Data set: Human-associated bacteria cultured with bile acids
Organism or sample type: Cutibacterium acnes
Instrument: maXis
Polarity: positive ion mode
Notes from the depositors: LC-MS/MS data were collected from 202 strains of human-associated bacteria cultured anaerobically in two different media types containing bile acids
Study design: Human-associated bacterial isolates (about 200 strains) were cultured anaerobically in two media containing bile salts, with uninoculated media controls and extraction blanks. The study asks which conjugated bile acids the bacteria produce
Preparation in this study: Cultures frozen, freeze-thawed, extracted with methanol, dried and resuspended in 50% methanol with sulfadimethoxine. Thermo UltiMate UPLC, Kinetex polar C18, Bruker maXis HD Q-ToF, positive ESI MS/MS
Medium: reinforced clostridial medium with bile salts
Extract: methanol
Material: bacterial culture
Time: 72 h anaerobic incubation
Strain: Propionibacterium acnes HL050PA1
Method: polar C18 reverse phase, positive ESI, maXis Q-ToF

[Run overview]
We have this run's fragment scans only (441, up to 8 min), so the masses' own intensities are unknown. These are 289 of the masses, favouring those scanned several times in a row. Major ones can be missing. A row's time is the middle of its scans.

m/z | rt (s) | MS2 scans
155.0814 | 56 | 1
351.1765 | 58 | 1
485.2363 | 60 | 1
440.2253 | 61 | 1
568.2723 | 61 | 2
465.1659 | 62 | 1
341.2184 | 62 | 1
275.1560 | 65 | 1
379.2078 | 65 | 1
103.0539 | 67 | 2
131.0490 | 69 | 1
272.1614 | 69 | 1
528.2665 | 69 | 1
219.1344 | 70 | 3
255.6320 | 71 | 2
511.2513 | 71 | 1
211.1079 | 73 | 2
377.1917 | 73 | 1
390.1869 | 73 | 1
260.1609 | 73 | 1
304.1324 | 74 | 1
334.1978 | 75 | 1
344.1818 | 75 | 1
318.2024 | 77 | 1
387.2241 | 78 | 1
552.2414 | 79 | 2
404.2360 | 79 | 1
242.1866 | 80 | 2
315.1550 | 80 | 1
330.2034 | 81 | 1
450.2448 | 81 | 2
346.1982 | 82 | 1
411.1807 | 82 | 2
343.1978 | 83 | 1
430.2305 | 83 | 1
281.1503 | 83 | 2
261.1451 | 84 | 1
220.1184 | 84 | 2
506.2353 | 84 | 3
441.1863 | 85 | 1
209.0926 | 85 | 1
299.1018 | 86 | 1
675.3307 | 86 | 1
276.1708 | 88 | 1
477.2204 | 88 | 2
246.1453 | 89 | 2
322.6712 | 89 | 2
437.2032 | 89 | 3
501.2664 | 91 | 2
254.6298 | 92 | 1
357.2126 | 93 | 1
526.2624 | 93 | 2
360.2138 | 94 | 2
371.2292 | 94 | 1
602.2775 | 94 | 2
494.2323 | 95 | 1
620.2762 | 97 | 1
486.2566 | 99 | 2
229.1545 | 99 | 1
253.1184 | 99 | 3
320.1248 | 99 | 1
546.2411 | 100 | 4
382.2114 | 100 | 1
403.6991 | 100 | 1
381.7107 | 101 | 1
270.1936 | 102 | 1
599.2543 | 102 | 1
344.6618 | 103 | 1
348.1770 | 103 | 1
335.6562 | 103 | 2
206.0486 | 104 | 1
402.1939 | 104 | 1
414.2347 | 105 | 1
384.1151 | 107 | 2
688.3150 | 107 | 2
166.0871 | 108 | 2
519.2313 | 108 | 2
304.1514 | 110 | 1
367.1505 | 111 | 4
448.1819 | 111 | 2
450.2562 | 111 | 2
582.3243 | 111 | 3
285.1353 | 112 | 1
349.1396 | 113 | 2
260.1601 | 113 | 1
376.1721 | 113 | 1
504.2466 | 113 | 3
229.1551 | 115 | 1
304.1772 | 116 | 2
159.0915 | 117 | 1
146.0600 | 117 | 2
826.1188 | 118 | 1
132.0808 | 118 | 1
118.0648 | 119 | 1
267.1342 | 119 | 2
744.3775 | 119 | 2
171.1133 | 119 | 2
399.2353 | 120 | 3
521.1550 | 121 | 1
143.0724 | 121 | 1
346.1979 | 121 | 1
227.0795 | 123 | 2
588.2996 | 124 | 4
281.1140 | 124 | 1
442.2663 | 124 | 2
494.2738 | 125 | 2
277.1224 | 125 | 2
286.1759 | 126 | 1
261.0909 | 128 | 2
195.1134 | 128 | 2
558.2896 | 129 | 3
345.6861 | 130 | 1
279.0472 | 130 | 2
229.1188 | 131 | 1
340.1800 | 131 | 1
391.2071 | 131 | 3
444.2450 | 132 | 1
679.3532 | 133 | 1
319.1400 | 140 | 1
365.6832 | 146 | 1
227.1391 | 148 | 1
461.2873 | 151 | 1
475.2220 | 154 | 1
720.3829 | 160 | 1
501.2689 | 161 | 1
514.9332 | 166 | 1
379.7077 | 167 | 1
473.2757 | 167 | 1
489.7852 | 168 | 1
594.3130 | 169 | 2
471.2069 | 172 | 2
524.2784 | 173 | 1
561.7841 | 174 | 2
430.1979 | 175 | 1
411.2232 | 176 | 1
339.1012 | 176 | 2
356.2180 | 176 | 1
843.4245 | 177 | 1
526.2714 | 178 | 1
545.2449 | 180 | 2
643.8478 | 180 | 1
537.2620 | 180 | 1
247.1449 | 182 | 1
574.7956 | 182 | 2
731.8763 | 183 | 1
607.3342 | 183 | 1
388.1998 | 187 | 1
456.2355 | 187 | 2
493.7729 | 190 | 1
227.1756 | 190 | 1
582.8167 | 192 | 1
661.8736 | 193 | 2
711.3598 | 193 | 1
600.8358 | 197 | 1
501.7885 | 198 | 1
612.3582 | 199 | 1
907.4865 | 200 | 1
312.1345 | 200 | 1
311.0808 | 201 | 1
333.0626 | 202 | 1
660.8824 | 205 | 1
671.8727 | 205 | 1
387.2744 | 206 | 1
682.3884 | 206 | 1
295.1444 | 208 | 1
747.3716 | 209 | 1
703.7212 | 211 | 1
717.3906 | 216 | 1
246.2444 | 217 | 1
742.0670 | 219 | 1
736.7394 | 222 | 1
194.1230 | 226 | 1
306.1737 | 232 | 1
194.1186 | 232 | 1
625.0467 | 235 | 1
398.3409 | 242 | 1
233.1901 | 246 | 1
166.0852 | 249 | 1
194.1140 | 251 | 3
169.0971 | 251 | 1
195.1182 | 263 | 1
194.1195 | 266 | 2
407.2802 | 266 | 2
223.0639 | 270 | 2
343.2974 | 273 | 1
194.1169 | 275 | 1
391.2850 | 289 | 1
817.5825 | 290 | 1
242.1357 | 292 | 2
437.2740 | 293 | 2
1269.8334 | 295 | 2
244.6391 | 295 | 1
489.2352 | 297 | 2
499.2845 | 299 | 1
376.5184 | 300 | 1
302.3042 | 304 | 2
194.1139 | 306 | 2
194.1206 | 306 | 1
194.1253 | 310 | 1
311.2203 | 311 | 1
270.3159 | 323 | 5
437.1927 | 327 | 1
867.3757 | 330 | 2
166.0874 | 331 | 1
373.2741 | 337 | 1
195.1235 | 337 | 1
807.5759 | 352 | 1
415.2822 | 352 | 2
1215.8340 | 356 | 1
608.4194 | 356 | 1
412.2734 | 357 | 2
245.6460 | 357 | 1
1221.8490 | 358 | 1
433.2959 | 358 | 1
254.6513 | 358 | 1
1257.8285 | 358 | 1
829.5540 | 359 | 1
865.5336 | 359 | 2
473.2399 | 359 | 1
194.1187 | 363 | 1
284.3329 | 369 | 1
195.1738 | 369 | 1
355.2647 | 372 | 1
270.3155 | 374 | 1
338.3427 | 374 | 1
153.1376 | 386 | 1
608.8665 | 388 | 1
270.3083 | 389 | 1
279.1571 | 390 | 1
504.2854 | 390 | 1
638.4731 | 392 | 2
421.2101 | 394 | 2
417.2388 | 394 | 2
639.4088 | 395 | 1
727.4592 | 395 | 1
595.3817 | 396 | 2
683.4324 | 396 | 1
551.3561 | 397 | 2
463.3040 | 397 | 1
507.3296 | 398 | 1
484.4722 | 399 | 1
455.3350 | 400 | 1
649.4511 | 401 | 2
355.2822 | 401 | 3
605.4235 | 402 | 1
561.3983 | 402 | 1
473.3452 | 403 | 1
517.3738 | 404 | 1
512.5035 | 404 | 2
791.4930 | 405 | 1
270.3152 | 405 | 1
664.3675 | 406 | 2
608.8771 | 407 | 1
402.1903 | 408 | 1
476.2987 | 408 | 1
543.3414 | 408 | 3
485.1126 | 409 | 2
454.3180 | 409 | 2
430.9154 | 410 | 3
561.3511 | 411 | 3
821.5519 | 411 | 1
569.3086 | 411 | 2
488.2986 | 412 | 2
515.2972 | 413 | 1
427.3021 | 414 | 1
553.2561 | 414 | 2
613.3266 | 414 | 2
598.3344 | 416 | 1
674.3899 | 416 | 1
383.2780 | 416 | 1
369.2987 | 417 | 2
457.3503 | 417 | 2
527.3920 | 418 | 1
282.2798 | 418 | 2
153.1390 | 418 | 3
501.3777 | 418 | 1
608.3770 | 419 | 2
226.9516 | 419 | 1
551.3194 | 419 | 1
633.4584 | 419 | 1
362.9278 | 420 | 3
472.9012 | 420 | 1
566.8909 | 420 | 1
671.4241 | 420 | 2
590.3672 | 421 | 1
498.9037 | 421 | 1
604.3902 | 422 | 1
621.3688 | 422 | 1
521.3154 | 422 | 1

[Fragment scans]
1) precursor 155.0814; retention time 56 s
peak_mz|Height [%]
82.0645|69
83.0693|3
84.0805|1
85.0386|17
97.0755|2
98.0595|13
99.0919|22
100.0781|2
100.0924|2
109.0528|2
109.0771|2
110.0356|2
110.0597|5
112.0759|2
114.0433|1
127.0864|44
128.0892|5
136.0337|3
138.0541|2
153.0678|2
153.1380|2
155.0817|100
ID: [M+H]+ of C7H10N2O2; probably Cyclo-prolylglycine, O=C1NCC(=O)N2CCCC12 or a near isomer.
Peak formulas, by exact mass: m/z 155.0817 C7H11N2O2+ precursor; m/z 127.0864 C6H11N2O+ loss of CO; m/z 110.0597 C6H8NO+ loss of CH3NO; m/z 99.0919 C5H11N2+ loss of C2O2; m/z 98.0595 C5H8NO+ loss of C2H3NO; m/z 82.0645 C5H8N+ loss of C2H3NO2

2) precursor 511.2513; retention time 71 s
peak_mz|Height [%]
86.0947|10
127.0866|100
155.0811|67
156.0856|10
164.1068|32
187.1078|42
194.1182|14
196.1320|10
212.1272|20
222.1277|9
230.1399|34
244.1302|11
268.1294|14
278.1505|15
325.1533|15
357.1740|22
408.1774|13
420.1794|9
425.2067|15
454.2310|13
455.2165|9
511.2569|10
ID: [M+H]+ of C22H34N6O8; a weak lead is CC(NC(=O)C1CCCN1C(=O)CNC(=O)C1CC(O)CN1C(=O)C1CCCN1C(=O)CN)C(=O)O or something close to it. Class: Polypeptides.
Peak formulas, by exact mass: m/z 511.2569 C22H35N6O8+ precursor; m/z 454.2310 C20H32N5O7+ loss of C2H3NO; m/z 408.1774 C19H26N3O7+ loss of C3H9N3O; m/z 357.1740 C10H25N6O8+ loss of C12H10; m/z 325.1533 C19H21N2O3+; m/z 278.1505 C14H20N3O3+; m/z 268.1294 C12H18N3O4+; m/z 222.1277 C16H16N+; m/z 212.1272 C11H18NO3+; m/z 194.1182 C11H16NO2+; m/z 187.1078 C8H15N2O3+; m/z 164.1068 C10H14NO+; m/z 155.0811 C7H11N2O2+; m/z 127.0866 C6H11N2O+

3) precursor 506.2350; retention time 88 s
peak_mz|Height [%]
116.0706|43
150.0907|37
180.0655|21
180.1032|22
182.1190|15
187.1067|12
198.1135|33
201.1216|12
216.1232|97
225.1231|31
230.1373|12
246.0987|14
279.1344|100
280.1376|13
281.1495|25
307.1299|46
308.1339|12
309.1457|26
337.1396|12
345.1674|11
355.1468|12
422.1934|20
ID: Ion C21H36N3O11+, likely [M+H]+ of C21H35N3O11; structure open.
Structure candidates for C21H35N3O11 [M+H]+, most likely first: CC(C)C(NCC(=O)C(O)C(O)C(O)CO)C(=O)NC(CCC(=O)O)C(=O)N1CCCC1C(=O)O (in silico), p=0.13; none of these, p=0.87
Peak formulas, by exact mass: m/z 422.1934 C20H28N3O7+; m/z 345.1674 C15H25N2O7+ loss of C6H11NO4; m/z 309.1457 C15H21N2O5+ loss of C6H15NO6; m/z 281.1495 C14H21N2O4+; m/z 279.1344 C14H19N2O4+; m/z 246.0987 C13H14N2O3+•; m/z 230.1373 C11H20NO4+; m/z 225.1231 C11H17N2O3+; m/z 216.1232 C10H18NO4+; m/z 198.1135 C10H16NO3+; m/z 187.1067 C8H15N2O3+; m/z 180.0655 C9H10NO3+; m/z 150.0907 C9H12NO+; m/z 116.0706 C5H10NO2+

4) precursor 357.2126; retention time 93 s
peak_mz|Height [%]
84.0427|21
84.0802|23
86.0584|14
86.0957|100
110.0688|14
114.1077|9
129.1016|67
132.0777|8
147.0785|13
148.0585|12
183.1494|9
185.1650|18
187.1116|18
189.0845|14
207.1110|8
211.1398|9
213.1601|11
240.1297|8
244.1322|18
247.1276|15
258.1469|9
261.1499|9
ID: [M+H]+ of C16H28N4O5; a weak lead is Ile-Pro-Gln, CCC(C)C(N)C(=O)N1CCCC1C(=O)NC(CCC(N)=O)C(=O)O or something close to it. A better scan would help confirm this.
Structure candidates for C16H28N4O5 [M+H]+, most likely first: Ile-Pro-Gln, CCC(C)C(N)C(=O)N1CCCC1C(=O)NC(CCC(N)=O)C(=O)O, p=0.31; Leu-Pro-Gln, CC(C)CC(N)C(=O)N1CCCC1C(=O)NC(CCC(N)=O)C(=O)O, p=0.16; none of these, p=0.53
Peak formulas, by exact mass: m/z 247.1276 C10H19N2O5+ loss of C6H10N2; m/z 244.1322 C15H18NO2+; m/z 213.1601 C11H21N2O2+ loss of C5H8N2O3; m/z 211.1398 C6H19N4O4+ loss of C10H10O; m/z 187.1116 C13H15O+; m/z 185.1650 C10H21N2O+ loss of C6H8N2O4; m/z 183.1494 C10H19N2O+ loss of C6H10N2O4; m/z 147.0785 C8H9N3+•; m/z 129.1016 C6H13N2O+; m/z 86.0957 C5H12N+; m/z 84.0802 C5H10N+

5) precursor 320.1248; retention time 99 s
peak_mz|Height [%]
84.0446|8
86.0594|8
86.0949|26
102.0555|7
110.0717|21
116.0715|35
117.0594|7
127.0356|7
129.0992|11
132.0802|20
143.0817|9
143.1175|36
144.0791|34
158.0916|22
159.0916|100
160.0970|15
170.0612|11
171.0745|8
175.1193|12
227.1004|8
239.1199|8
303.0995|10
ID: [M+H]+ of C15H17N3O5; probably Tryptophyl-Aspartate, NC(Cc1c[nH]c2ccccc12)C(=O)NC(CC(=O)O)C(=O)O or a near isomer.
Peak formulas, by exact mass: m/z 159.0916 C10H11N2+ loss of C5H7NO5; m/z 158.0916 C6H12N3O2+ loss of C9H6O3; m/z 143.0817 C6H11N2O2+ loss of C9H7NO3; m/z 132.0802 C9H10N+ loss of C6H8N2O5; m/z 116.0715 C5H10NO2+; m/z 110.0717 C5H8N3+; m/z 102.0555 C4H8NO2+; m/z 86.0594 C4H8NO+; m/z 84.0446 C4H6NO+

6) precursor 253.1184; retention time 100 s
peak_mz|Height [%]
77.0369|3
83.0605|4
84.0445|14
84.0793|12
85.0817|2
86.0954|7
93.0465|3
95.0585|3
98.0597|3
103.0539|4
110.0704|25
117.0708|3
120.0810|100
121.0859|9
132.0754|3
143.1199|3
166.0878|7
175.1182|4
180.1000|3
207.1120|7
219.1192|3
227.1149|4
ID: Ion C12H17N2O4+, likely [M+H]+ of C12H16N2O4; structure open. Class: Carboxylic acids and derivatives.
Peak formulas, by exact mass: m/z 207.1120 C11H15N2O2+ loss of CH2O2; m/z 120.0810 C8H10N+ loss of C4H7NO4; m/z 103.0539 C8H7+ loss of C4H10N2O4; m/z 84.0445 C4H6NO+ loss of C8H11NO3

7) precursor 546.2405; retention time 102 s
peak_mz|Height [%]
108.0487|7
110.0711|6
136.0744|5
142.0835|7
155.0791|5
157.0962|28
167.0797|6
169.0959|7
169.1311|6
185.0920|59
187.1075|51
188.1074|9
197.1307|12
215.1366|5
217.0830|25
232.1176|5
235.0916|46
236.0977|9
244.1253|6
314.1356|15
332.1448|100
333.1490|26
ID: Ion C22H36N5O11+, likely [M+H]+ of C22H35N5O11; structure open. Class: Polypeptides.
Structure candidates for C22H35N5O11 [M+H]+, most likely first: CC(C)C(NC(=O)C(N)CC(=O)O)C(=O)N1CCCC1C(=O)NC(CO)C(=O)NC(CCC(=O)O)C(=O)O (in silico), p=0.22; none of these, p=0.78
Peak formulas, by exact mass: m/z 332.1448 C13H22N3O7+; m/z 314.1356 C13H20N3O6+; m/z 244.1253 C5H18N5O6+; m/z 235.0916 C8H15N2O6+; m/z 232.1176 C10H18NO5+; m/z 217.0830 C8H13N2O5+; m/z 188.1074 C12H14NO+; m/z 187.1075 C8H15N2O3+; m/z 185.0920 C8H13N2O3+; m/z 157.0962 C7H13N2O2+; m/z 110.0711 C5H8N3+

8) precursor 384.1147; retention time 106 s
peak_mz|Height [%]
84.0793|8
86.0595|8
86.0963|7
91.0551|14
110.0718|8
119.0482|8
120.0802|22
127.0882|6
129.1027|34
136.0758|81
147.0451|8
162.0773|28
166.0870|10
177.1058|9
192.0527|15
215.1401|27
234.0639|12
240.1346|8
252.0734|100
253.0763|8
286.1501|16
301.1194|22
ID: Likely S-N6-succinyladenosine, O=C(O)CC(Nc1ncnc2c1ncn2C1OC(CO)C(O)C1O)C(=O)O (C14H17N5O8, [M+H]+). Class: Purine nucleosides.
Structure candidates for C14H17N5O8 [M+H]+, most likely first: S-N6-succinyladenosine, O=C(O)CC(Nc1ncnc2c1ncn2C1OC(CO)C(O)C1O)C(=O)O, p=0.78; none of these, p=0.22
Peak formulas, by exact mass: m/z 252.0734 C9H10N5O4+ from *n1cnc2c(NC(CC(=O)O)C(=O)O)ncnc21; m/z 240.1346 C11H18N3O3+ loss of C3N2O5; m/z 234.0639 C11H10N2O4+•; m/z 166.0870 C9H12NO2+; m/z 162.0773 C7H8N5+; m/z 136.0758 C8H10NO+; m/z 129.1027 C6H13N2O+; m/z 120.0802 C8H10N+; m/z 119.0482 C8H7O+; m/z 110.0718 C5H8N3+; m/z 91.0551 C7H7+; m/z 86.0963 C5H12N+; m/z 86.0595 C4H8NO+

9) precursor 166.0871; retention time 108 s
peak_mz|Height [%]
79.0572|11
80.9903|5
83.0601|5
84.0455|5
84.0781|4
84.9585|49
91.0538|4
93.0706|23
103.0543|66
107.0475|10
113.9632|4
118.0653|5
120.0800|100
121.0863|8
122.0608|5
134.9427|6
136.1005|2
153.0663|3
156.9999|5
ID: Likely Phenylalanine, NC(Cc1ccccc1)C(=O)O (C9H11NO2, [M+H]+). A better scan would help confirm this.
Structure candidates for C9H11NO2 [M+H]+, most likely first: Phenylalanine, NC(Cc1ccccc1)C(=O)O, p=0.78; none of these, p=0.22
Peak formulas, by exact mass: m/z 122.0608 C7H8NO+ loss of C2H4O; m/z 120.0800 C8H10N+ phenylalanine immonium; m/z 118.0653 C8H8N+ loss of CH4O2; m/z 103.0543 C8H7+ loss of CH5NO2; m/z 93.0706 C7H9+ from *Cc1ccccc1; m/z 91.0538 C7H7+ benzyl/tropylium

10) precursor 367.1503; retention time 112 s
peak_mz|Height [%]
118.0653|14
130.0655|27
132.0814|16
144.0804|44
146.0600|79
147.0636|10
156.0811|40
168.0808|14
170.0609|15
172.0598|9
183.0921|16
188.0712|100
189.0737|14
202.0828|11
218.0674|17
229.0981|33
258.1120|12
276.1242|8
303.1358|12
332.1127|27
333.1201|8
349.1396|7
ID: Formula C17H22N2O7, ion [M+H]+. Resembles 1-beta-D-Glucopyranosyl-L-tryptophan (C(N)(Cc1cn(C2OC(CO)C(O)C(O)C2O)c2ccccc12)C(=O)O) but not peak for peak; possibly an isomer. Compound class: Nucleoside and nucleotide analogues.
Peak formulas, by exact mass: m/z 332.1127 C17H18NO6+ loss of H2O + NH3; m/z 276.1242 C15H18NO4+ loss of C2H5NO3; m/z 258.1120 C15H16NO3+ loss of C2H7NO4; m/z 229.0981 C13H13N2O2+ loss of C4H10O5; m/z 218.0674 C11H10N2O3+•; m/z 188.0712 C11H10NO2+ loss of C6H13NO5; m/z 183.0921 C12H11N2+ loss of C5H12O7; m/z 172.0598 C7H10NO4+ loss of C10H13NO3; m/z 170.0609 C11H8NO+ loss of C6H15NO6; m/z 168.0808 C12H10N+ loss of C5H13NO7; m/z 156.0811 C11H10N+; m/z 146.0600 C9H8NO+; m/z 144.0804 C10H10N+; m/z 132.0814 C9H10N+; m/z 130.0655 C9H8N+; m/z 118.0653 C8H8N+

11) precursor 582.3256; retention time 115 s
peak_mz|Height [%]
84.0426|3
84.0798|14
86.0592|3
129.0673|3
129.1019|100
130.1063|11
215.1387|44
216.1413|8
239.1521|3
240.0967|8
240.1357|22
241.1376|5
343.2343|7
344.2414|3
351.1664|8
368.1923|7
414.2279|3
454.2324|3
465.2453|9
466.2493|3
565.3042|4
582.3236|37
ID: Ion C26H44N7O8+, likely [M+H]+ of C26H43N7O8; structure open. Class: Polypeptides.
Peak formulas, by exact mass: m/z 582.3236 C26H44N7O8+ precursor; m/z 465.2453 C21H33N6O6+ loss of C5H11NO2; m/z 368.1923 C16H26N5O5+; m/z 351.1664 C16H23N4O5+; m/z 343.2343 C16H31N4O4+; m/z 215.1387 C10H19N2O3+; m/z 129.1019 C6H13N2O+; m/z 84.0798 C5H10N+

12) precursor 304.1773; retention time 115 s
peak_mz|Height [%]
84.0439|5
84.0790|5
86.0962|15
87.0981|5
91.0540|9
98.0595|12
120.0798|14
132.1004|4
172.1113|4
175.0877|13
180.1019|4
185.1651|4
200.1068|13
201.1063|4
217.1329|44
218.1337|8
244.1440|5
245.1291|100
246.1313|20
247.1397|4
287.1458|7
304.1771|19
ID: [M+H]+ of C15H21N5O2; probably N=C(N)NCCCC1NC(=O)C(Cc2ccccc2)NC1=O or a near isomer. Class: Carboxylic acids and derivatives.
Peak formulas, by exact mass: m/z 304.1771 C15H22N5O2+ precursor; m/z 245.1291 C14H17N2O2+ loss of CH5N3; m/z 244.1440 C14H18N3O+ loss of CH4N2O; m/z 217.1329 C13H17N2O+ loss of C2H5N3O; m/z 200.1068 C13H14NO+ loss of C2H8N4O; m/z 172.1113 C12H14N+ loss of C3H8N4O2; m/z 120.0798 C8H10N+ loss of C7H12N4O2; m/z 98.0595 C5H8NO+; m/z 91.0540 C7H7+; m/z 86.0962 C5H12N+; m/z 84.0439 C4H6NO+

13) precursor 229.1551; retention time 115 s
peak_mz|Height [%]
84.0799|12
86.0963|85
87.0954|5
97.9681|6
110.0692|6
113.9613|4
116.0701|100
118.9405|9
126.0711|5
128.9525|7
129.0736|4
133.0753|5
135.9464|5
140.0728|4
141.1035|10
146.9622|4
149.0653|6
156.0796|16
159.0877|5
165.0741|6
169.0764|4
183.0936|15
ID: [M+H]+ of C11H20N2O3; a weak lead is H-Ile-Pro-OH, CCC(C)C(N)C(=O)N1CCCC1C(=O)O or something close to it. Class: Carboxylic acids and derivatives.
Structure candidates for C11H20N2O3 [M+H]+, most likely first: H-Ile-Pro-OH, CCC(C)C(N)C(=O)N1CCCC1C(=O)O, p=0.10; Leucylproline, CC(C)CC(N)C(=O)N1CCCC1C(=O)O, p=0.08; none of these, p=0.82
Peak formulas, by exact mass: m/z 133.0753 C8H9N2+; m/z 116.0701 C5H10NO2+ loss of C6H11NO; m/z 86.0963 C5H12N+ loss of C6H9NO3; m/z 84.0799 C5H10N+ loss of C6H11NO3

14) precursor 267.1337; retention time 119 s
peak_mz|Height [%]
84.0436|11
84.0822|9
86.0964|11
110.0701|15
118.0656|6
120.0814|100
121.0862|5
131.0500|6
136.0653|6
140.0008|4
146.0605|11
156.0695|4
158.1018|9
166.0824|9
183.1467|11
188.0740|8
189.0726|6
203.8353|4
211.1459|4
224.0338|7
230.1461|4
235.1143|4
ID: [M+H]+ of C13H18N2O4; a weak lead is H-Thr-Phe-OH, CC(O)C(N)C(=O)NC(Cc1ccccc1)C(=O)O or something close to it. Class: Carboxylic acids and derivatives.
Peak formulas, by exact mass: m/z 146.0605 C9H8NO+ loss of C4H11NO3; m/z 131.0500 C9H7O+ loss of C4H12N2O3; m/z 120.0814 C8H10N+ loss of C5H9NO4; m/z 118.0656 C8H8N+ loss of C5H11NO4; m/z 86.0964 C5H12N+ loss of C8H7NO4; m/z 84.0436 C4H6NO+ loss of C9H13NO3

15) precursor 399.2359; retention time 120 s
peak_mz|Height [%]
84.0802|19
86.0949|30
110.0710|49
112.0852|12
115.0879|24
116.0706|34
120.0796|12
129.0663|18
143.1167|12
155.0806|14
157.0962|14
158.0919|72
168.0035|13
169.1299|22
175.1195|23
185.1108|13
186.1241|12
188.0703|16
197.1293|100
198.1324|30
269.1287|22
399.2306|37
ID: [M+H]+ of C17H30N6O5; a weak lead is Pyroglutamylisoleucylarginine, CCC(C)C(NC(=O)C1CCC(=O)N1)C(=O)NC(CCCN=C(N)N)C(=O)O or something close to it.
Structure candidates for C17H30N6O5 [M+H]+, most likely first: Pyroglutamylisoleucylarginine, CCC(C)C(NC(=O)C1CCC(=O)N1)C(=O)NC(CCCN=C(N)N)C(=O)O, p=0.15; CC(C)CC(NC(=O)C1CCC(=O)N1)C(=O)NC(CCCN=C(N)N)C(=O)O, p=0.09; none of these, p=0.76
Peak formulas, by exact mass: m/z 399.2306 C17H31N6O5+ precursor; m/z 197.1293 C10H17N2O2+; m/z 188.0703 C11H10NO2+; m/z 186.1241 C8H16N3O2+; m/z 175.1195 C6H15N4O2+; m/z 158.0919 C6H12N3O2+; m/z 155.0806 C7H11N2O2+; m/z 129.0663 C5H9N2O2+; m/z 116.0706 C5H10NO2+; m/z 110.0710 C5H8N3+; m/z 84.0802 C5H10N+

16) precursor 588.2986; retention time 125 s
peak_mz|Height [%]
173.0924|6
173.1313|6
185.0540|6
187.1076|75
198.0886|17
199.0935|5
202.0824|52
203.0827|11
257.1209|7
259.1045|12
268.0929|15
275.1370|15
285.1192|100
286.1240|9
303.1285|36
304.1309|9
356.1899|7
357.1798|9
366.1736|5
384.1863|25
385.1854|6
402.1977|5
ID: Ion C24H42N7O10+, likely [M+H]+ of C24H41N7O10; structure open. Class: Carboxylic acids and derivatives.
Peak formulas, by exact mass: m/z 402.1977 C16H28N5O7+ loss of C8H14N2O3; m/z 385.1854 C19H29O8+; m/z 259.1045 C9H15N4O5+; m/z 203.0827 C11H11N2O2+; m/z 198.0886 C10H14O4+•; m/z 187.1076 C8H15N2O3+; m/z 173.0924 C7H13N2O3+

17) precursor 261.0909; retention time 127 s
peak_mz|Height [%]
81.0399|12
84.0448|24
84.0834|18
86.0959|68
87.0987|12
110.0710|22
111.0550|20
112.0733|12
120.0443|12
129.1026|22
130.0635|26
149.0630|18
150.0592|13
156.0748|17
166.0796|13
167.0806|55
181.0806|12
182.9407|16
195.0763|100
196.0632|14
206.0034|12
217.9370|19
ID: [M+H]+ of C10H16N2O4S; a weak lead is PyroGlu-Met, CSCCC(NC(=O)C1CCC(=O)N1)C(=O)O or something close to it. A better scan would help confirm this.
Structure candidates for C10H16N2O4S [M+H]+, most likely first: PyroGlu-Met, CSCCC(NC(=O)C1CCC(=O)N1)C(=O)O, p=0.11; none of these, p=0.89
Peak formulas, by exact mass: m/z 196.0632 C6H14NO4S+ loss of C4H3N; m/z 195.0763 C9H11N2O3+; m/z 167.0806 C8H11N2O2+ loss of C2H6O2S; m/z 150.0592 C5H12NO2S+ loss of C5H5NO2; m/z 149.0630 C6H13O2S+ loss of C4H4N2O2; m/z 129.1026 C6H13N2O+ loss of C4H4O3S; m/z 120.0443 C7H6NO+; m/z 111.0550 C5H7N2O+ loss of C5H10O3S; m/z 86.0959 C5H12N+ loss of C5H5NO4S; m/z 84.0448 C4H6NO+ loss of C6H11NO3S

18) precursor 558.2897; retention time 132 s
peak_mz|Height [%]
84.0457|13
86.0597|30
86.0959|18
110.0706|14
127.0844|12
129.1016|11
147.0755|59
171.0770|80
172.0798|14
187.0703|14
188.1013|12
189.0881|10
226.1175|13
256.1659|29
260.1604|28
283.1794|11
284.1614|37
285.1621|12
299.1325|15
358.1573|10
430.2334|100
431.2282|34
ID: Ion C23H40N7O9+, likely [M+H]+ of C23H39N7O9; structure open. Class: Carboxylic acids and derivatives. A better scan would help confirm this.
Peak formulas, by exact mass: m/z 358.1573 C10H24N5O9+; m/z 283.1794 C18H23N2O+; m/z 256.1659 C12H22N3O3+; m/z 171.0770 C7H11N2O3+; m/z 147.0755 C5H11N2O3+; m/z 129.1016 C6H13N2O+; m/z 110.0706 C5H8N3+; m/z 86.0959 C5H12N+; m/z 86.0597 C4H8NO+

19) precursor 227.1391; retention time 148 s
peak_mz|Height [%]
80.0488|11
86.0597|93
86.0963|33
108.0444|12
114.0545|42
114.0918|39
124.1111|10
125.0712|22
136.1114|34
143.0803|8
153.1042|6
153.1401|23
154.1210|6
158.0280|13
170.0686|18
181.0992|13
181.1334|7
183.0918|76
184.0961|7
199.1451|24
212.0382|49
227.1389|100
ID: [M+H]+ of C11H18N2O3; probably cyclo(L-Leu-L-4-Hyp), CC(C)CC1NC(=O)C2CC(O)CN2C1=O or a near isomer. Class: Carboxylic acids and derivatives.
Structure candidates for C11H18N2O3 [M+H]+, most likely first: cyclo(L-Leu-L-4-Hyp), CC(C)CC1NC(=O)C2CC(O)CN2C1=O, p=0.26; CC(C)CC1NC(=O)C2C(O)CCN2C1=O, p=0.13; CCC(C)C1NC(=O)C2CC(O)CN2C1=O, p=0.05; none of these, p=0.56
Peak formulas, by exact mass: m/z 227.1389 C11H19N2O3+ precursor; m/z 199.1451 C10H19N2O2+ loss of CO; m/z 181.1334 C10H17N2O+ loss of CH2O2; m/z 170.0686 C7H10N2O3+•; m/z 136.1114 C9H14N+ loss of C2H5NO3; m/z 125.0712 C6H9N2O+ loss of C5H10O2; m/z 124.1111 C8H14N+ loss of C3H5NO3; m/z 114.0918 C6H12NO+ loss of C5H7NO2; m/z 114.0545 C5H8NO2+ loss of C6H11NO; m/z 108.0444 C6H6NO+ loss of C5H13NO2; m/z 86.0963 C5H12N+ loss of C6H7NO3; m/z 86.0597 C4H8NO+ loss of C7H11NO2; m/z 80.0488 C5H6N+ loss of C6H13NO3

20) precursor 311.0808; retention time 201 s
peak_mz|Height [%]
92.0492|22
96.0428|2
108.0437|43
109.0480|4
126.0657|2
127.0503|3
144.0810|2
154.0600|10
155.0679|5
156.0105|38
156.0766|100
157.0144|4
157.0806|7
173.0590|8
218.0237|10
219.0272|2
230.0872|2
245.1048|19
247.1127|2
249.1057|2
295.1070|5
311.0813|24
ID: Neutral formula C12H14N4O4S ([M+H]+); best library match Sulfadimethoxine, SMILES c1(OC)cc(NS(=O)(=O)c2ccc(N)cc2)nc(OC)n1. Ambiguous: Sulfadoxine (COc1ncnc(NS(=O)(=O)c2ccc(N)cc2)c1OC) fits too. Compound class: Benzene and substituted derivatives.
Peak formulas, by exact mass: m/z 311.0813 C12H15N4O4S+ precursor; m/z 218.0237 C6H8N3O4S+ loss of C6H7N; m/z 156.0766 C6H10N3O2+ loss of C6H5NO2S; m/z 156.0105 C6H6NO2S+ loss of C6H9N3O2; m/z 127.0503 C5H7N2O2+ loss of C7H8N2O2S; m/z 126.0657 C5H8N3O+ loss of C7H7NO3S; m/z 108.0437 C6H6NO+; m/z 92.0492 C6H6N+

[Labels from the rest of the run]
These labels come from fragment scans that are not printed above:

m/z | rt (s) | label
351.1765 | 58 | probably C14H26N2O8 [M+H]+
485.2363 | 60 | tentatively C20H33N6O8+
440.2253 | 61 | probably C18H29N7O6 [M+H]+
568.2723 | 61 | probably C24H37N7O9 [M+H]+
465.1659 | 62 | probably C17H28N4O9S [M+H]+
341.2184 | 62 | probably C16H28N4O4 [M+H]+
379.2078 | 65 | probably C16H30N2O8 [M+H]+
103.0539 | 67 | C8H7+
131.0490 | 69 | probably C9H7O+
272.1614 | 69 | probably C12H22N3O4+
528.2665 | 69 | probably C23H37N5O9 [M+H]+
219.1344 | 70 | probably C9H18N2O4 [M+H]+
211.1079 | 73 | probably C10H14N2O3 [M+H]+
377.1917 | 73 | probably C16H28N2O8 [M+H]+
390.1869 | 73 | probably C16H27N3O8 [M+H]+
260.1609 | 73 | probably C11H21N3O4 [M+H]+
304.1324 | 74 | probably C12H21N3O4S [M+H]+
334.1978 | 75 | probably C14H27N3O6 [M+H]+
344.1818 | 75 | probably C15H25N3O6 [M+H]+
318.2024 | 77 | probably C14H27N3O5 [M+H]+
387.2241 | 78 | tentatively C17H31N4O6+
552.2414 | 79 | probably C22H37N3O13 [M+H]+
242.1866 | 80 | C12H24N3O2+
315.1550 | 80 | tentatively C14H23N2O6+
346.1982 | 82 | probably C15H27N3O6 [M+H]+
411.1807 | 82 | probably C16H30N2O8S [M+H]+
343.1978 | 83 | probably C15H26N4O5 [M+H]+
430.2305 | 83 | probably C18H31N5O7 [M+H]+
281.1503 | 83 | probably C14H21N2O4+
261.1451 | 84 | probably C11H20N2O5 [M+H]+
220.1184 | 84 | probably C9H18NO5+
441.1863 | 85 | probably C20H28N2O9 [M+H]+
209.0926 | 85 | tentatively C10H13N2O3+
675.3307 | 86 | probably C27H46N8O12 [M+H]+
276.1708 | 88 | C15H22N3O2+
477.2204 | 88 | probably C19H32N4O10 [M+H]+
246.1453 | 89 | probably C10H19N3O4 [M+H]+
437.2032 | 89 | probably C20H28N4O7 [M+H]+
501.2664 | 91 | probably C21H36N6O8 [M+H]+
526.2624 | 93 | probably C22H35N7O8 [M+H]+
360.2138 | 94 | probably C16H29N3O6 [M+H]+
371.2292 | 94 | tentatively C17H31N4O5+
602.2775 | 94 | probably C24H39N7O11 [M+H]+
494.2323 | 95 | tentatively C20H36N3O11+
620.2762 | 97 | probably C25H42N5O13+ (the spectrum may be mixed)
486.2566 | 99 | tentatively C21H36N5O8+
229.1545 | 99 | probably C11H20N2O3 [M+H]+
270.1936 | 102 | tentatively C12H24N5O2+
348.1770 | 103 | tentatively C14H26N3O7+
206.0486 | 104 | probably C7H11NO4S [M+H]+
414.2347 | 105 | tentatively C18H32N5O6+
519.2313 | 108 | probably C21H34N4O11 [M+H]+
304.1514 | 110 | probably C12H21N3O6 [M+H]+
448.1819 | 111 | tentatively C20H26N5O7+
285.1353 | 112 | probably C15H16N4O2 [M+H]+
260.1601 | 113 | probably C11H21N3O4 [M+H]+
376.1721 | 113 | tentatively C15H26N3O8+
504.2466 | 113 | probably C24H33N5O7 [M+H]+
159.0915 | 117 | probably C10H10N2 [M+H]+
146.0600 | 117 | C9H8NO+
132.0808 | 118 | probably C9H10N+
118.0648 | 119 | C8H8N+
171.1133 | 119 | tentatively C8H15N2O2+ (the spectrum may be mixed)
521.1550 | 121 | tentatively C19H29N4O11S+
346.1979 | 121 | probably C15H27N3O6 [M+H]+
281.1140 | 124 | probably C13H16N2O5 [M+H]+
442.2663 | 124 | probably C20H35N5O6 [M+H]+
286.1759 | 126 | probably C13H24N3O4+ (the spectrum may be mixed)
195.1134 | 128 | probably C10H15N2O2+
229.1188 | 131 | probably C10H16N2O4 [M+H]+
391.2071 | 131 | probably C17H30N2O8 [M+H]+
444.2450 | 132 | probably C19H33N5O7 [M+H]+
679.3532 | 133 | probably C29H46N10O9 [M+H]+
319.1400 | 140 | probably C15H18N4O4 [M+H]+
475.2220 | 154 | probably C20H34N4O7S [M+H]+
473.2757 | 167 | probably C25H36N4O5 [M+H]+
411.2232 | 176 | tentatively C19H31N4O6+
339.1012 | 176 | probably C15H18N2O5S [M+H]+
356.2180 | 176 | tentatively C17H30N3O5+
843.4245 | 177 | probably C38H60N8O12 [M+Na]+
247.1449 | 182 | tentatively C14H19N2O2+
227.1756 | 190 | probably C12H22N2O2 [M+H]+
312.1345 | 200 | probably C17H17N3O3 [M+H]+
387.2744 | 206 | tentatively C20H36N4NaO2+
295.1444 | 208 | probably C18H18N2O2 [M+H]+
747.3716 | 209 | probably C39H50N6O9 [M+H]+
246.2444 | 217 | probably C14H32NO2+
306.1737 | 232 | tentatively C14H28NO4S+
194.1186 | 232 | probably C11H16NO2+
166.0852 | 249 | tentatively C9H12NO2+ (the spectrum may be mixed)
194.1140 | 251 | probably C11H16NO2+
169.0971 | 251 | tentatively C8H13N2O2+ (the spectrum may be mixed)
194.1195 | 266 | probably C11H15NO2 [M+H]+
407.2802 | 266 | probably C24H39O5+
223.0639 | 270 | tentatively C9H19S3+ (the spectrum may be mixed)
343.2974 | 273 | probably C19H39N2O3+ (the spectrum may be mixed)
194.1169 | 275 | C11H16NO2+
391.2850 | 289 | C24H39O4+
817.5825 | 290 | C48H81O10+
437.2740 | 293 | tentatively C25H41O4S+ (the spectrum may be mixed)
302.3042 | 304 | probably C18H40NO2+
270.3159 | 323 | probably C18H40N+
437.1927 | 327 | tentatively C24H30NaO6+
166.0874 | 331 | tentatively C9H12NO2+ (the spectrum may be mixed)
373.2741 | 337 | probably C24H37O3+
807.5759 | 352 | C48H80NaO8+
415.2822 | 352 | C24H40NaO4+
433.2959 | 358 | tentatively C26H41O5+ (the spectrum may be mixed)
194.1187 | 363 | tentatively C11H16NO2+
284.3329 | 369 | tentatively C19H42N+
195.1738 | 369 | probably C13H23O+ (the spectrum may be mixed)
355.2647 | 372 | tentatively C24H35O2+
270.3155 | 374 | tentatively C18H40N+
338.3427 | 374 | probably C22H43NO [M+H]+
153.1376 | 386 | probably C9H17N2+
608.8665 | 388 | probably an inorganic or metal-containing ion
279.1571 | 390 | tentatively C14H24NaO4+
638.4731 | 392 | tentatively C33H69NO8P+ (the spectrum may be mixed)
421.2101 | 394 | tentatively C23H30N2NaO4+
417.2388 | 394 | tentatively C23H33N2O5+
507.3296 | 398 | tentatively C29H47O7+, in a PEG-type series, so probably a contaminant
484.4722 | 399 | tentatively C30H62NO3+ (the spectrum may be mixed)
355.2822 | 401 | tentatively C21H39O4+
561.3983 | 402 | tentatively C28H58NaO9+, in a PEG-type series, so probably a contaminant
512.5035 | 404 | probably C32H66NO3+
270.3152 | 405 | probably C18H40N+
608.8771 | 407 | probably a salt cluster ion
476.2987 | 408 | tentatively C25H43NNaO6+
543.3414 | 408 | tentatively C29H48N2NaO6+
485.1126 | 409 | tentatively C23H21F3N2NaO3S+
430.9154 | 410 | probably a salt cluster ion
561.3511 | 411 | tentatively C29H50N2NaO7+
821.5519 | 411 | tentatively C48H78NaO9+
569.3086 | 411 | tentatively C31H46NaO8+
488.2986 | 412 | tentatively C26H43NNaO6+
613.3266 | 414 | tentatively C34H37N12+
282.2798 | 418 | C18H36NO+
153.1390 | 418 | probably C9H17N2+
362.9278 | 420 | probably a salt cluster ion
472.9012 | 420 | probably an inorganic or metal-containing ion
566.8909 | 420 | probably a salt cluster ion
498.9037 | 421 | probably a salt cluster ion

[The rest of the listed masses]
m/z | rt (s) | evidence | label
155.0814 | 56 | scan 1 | likely Cyclo-prolylglycine or an isomer, C7H10N2O2 [M+H]+
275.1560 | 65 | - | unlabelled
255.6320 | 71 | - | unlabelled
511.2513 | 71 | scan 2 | tentatively CC(NC(=O)C1CCCN1C(=O)CNC(=O)C1CC(O)CN1C(=O)C1CCCN1C(=O)CN)C(=O)O or an isomer, C22H34N6O8 [M+H]+
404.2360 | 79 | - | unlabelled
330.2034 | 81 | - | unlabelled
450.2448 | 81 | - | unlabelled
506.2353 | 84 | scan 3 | probably C21H35N3O11 [M+H]+
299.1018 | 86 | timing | probably [M+K]+ of the molecule that gives 261.1451 (C11H20N2O5)
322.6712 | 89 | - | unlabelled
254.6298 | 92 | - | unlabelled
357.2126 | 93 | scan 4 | tentatively Ile-Pro-Gln or an isomer, C16H28N4O5 [M+H]+
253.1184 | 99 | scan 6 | probably C12H16N2O4 [M+H]+
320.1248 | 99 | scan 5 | likely Tryptophyl-Aspartate or an isomer, C15H17N3O5 [M+H]+
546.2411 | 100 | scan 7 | probably C22H35N5O11 [M+H]+
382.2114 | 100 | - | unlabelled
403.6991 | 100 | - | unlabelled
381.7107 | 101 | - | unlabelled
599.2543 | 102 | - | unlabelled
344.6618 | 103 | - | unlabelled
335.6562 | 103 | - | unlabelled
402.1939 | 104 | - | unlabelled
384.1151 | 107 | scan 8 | likely S-N6-succinyladenosine, C14H17N5O8 [M+H]+
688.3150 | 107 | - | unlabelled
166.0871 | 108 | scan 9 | likely Phenylalanine, C9H11NO2 [M+H]+
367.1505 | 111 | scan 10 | tentatively 1-beta-D-Glucopyranosyl-L-tryptophan or an isomer, C17H22N2O7 [M+H]+
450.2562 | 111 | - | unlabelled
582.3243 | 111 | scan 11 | probably C26H43N7O8 [M+H]+
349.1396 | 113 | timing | probably [M+H-H2O]+ of the molecule that gives 367.1505 (tentatively 1-beta-D-Glucopyranosyl-L-tryptophan or an isomer)
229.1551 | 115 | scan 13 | tentatively H-Ile-Pro-OH or an isomer, C11H20N2O3 [M+H]+
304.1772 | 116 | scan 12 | likely N=C(N)NCCCC1NC(=O)C(Cc2ccccc2)NC1=O or an isomer, C15H21N5O2 [M+H]+
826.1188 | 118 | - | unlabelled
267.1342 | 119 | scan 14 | tentatively H-Thr-Phe-OH or an isomer, C13H18N2O4 [M+H]+
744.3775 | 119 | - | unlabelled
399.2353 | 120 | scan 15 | tentatively Pyroglutamylisoleucylarginine or an isomer, C17H30N6O5 [M+H]+
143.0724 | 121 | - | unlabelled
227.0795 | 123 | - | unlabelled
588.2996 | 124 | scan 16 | probably C24H41N7O10 [M+H]+
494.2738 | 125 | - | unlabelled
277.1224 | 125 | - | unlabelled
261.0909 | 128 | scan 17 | tentatively PyroGlu-Met or an isomer, C10H16N2O4S [M+H]+
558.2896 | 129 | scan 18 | probably C23H39N7O9 [M+H]+
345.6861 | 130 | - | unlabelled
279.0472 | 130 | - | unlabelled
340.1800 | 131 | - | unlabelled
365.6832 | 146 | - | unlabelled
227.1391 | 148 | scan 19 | likely cyclo(L-Leu-L-4-Hyp) or an isomer, C11H18N2O3 [M+H]+
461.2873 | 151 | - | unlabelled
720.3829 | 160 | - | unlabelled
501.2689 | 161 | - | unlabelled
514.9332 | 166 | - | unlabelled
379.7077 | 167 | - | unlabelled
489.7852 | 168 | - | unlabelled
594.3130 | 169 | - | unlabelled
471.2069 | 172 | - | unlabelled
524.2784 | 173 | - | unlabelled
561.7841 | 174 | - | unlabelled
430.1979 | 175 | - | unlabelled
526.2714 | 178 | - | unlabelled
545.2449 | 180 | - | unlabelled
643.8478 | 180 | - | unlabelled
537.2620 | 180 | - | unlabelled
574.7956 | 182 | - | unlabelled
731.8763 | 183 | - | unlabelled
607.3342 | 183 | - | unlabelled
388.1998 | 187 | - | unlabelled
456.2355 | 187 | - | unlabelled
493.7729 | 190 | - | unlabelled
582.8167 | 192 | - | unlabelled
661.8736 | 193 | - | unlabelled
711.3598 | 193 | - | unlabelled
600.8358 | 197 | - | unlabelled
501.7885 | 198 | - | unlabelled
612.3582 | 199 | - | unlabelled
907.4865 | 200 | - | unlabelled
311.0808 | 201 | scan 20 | putatively Sulfadimethoxine or an isomer, C12H14N4O4S [M+H]+, often an added standard
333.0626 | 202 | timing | probably [M+Na]+ of the molecule that gives 311.0808 (putatively Sulfadimethoxine or an isomer), often an added standard
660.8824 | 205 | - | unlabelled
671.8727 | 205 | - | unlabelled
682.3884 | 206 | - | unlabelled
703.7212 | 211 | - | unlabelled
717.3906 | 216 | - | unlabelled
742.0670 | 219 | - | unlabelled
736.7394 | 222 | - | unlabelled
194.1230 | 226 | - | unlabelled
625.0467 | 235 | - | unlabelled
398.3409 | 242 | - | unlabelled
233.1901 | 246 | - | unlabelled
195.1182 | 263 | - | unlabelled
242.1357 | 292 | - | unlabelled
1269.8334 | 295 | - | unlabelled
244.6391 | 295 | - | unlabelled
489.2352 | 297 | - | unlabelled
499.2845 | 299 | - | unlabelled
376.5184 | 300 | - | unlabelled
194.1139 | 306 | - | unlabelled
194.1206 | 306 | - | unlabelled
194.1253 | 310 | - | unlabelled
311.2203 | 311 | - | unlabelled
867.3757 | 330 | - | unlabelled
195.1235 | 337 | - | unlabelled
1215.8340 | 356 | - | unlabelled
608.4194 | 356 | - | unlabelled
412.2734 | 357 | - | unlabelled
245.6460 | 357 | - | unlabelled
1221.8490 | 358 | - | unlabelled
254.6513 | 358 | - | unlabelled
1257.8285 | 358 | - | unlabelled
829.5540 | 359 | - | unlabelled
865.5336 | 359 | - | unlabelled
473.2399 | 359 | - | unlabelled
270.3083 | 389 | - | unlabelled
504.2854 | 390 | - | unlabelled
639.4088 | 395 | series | probably a PEG-type polymer or detergent, one of a series 44.026 Da apart in neutral mass
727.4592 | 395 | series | probably a PEG-type polymer or detergent, one of a series 44.026 Da apart in neutral mass
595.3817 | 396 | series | probably a PEG-type polymer or detergent, one of a series 44.026 Da apart in neutral mass
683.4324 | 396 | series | probably a PEG-type polymer or detergent, one of a series 44.026 Da apart in neutral mass
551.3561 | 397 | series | probably a PEG-type polymer or detergent, one of a series 44.026 Da apart in neutral mass
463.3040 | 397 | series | probably a PEG-type polymer or detergent, one of a series 44.026 Da apart in neutral mass
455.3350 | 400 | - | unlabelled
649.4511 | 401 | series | probably a PEG-type polymer or detergent, one of a series 44.026 Da apart in neutral mass
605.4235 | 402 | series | probably a PEG-type polymer or detergent, one of a series 44.026 Da apart in neutral mass
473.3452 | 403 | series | probably a PEG-type polymer or detergent, one of a series 44.026 Da apart in neutral mass
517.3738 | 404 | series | probably a PEG-type polymer or detergent, one of a series 44.026 Da apart in neutral mass
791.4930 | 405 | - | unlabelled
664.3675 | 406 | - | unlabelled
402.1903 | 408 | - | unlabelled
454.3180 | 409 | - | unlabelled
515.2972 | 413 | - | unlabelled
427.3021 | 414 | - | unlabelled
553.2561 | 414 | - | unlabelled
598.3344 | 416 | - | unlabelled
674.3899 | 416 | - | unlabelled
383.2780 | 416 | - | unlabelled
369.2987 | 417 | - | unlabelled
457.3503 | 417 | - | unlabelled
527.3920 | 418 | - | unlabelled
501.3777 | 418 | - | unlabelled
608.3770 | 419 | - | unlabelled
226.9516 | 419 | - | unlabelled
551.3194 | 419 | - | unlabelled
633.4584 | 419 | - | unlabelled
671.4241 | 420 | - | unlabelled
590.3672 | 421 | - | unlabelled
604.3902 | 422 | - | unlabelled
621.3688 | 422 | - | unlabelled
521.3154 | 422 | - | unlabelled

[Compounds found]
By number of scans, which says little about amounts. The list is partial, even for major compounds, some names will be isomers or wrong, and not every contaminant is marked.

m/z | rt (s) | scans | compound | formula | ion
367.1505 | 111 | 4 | tentatively 1-beta-D-Glucopyranosyl-L-tryptophan or an isomer | C17H22N2O7 | [M+H]+
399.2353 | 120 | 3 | tentatively Pyroglutamylisoleucylarginine or an isomer | C17H30N6O5 | [M+H]+
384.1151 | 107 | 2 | likely S-N6-succinyladenosine | C14H17N5O8 | [M+H]+
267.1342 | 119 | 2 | tentatively H-Thr-Phe-OH or an isomer | C13H18N2O4 | [M+H]+
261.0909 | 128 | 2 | tentatively PyroGlu-Met or an isomer | C10H16N2O4S | [M+H]+
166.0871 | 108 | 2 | likely Phenylalanine | C9H11NO2 | [M+H]+
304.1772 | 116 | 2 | likely N=C(N)NCCCC1NC(=O)C(Cc2ccccc2)NC1=O or an isomer | C15H21N5O2 | [M+H]+
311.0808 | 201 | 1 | putatively Sulfadimethoxine or an isomer, often an added standard | C12H14N4O4S | [M+H]+
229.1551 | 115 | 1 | tentatively H-Ile-Pro-OH or an isomer | C11H20N2O3 | [M+H]+
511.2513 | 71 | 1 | tentatively CC(NC(=O)C1CCCN1C(=O)CNC(=O)C1CC(O)CN1C(=O)C1CCCN1C(=O)CN)C(=O)O or an isomer | C22H34N6O8 | [M+H]+
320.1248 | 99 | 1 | likely Tryptophyl-Aspartate or an isomer | C15H17N3O5 | [M+H]+
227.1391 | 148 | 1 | likely cyclo(L-Leu-L-4-Hyp) or an isomer | C11H18N2O3 | [M+H]+
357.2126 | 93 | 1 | tentatively Ile-Pro-Gln or an isomer | C16H28N4O5 | [M+H]+
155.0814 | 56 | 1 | likely Cyclo-prolylglycine or an isomer | C7H10N2O2 | [M+H]+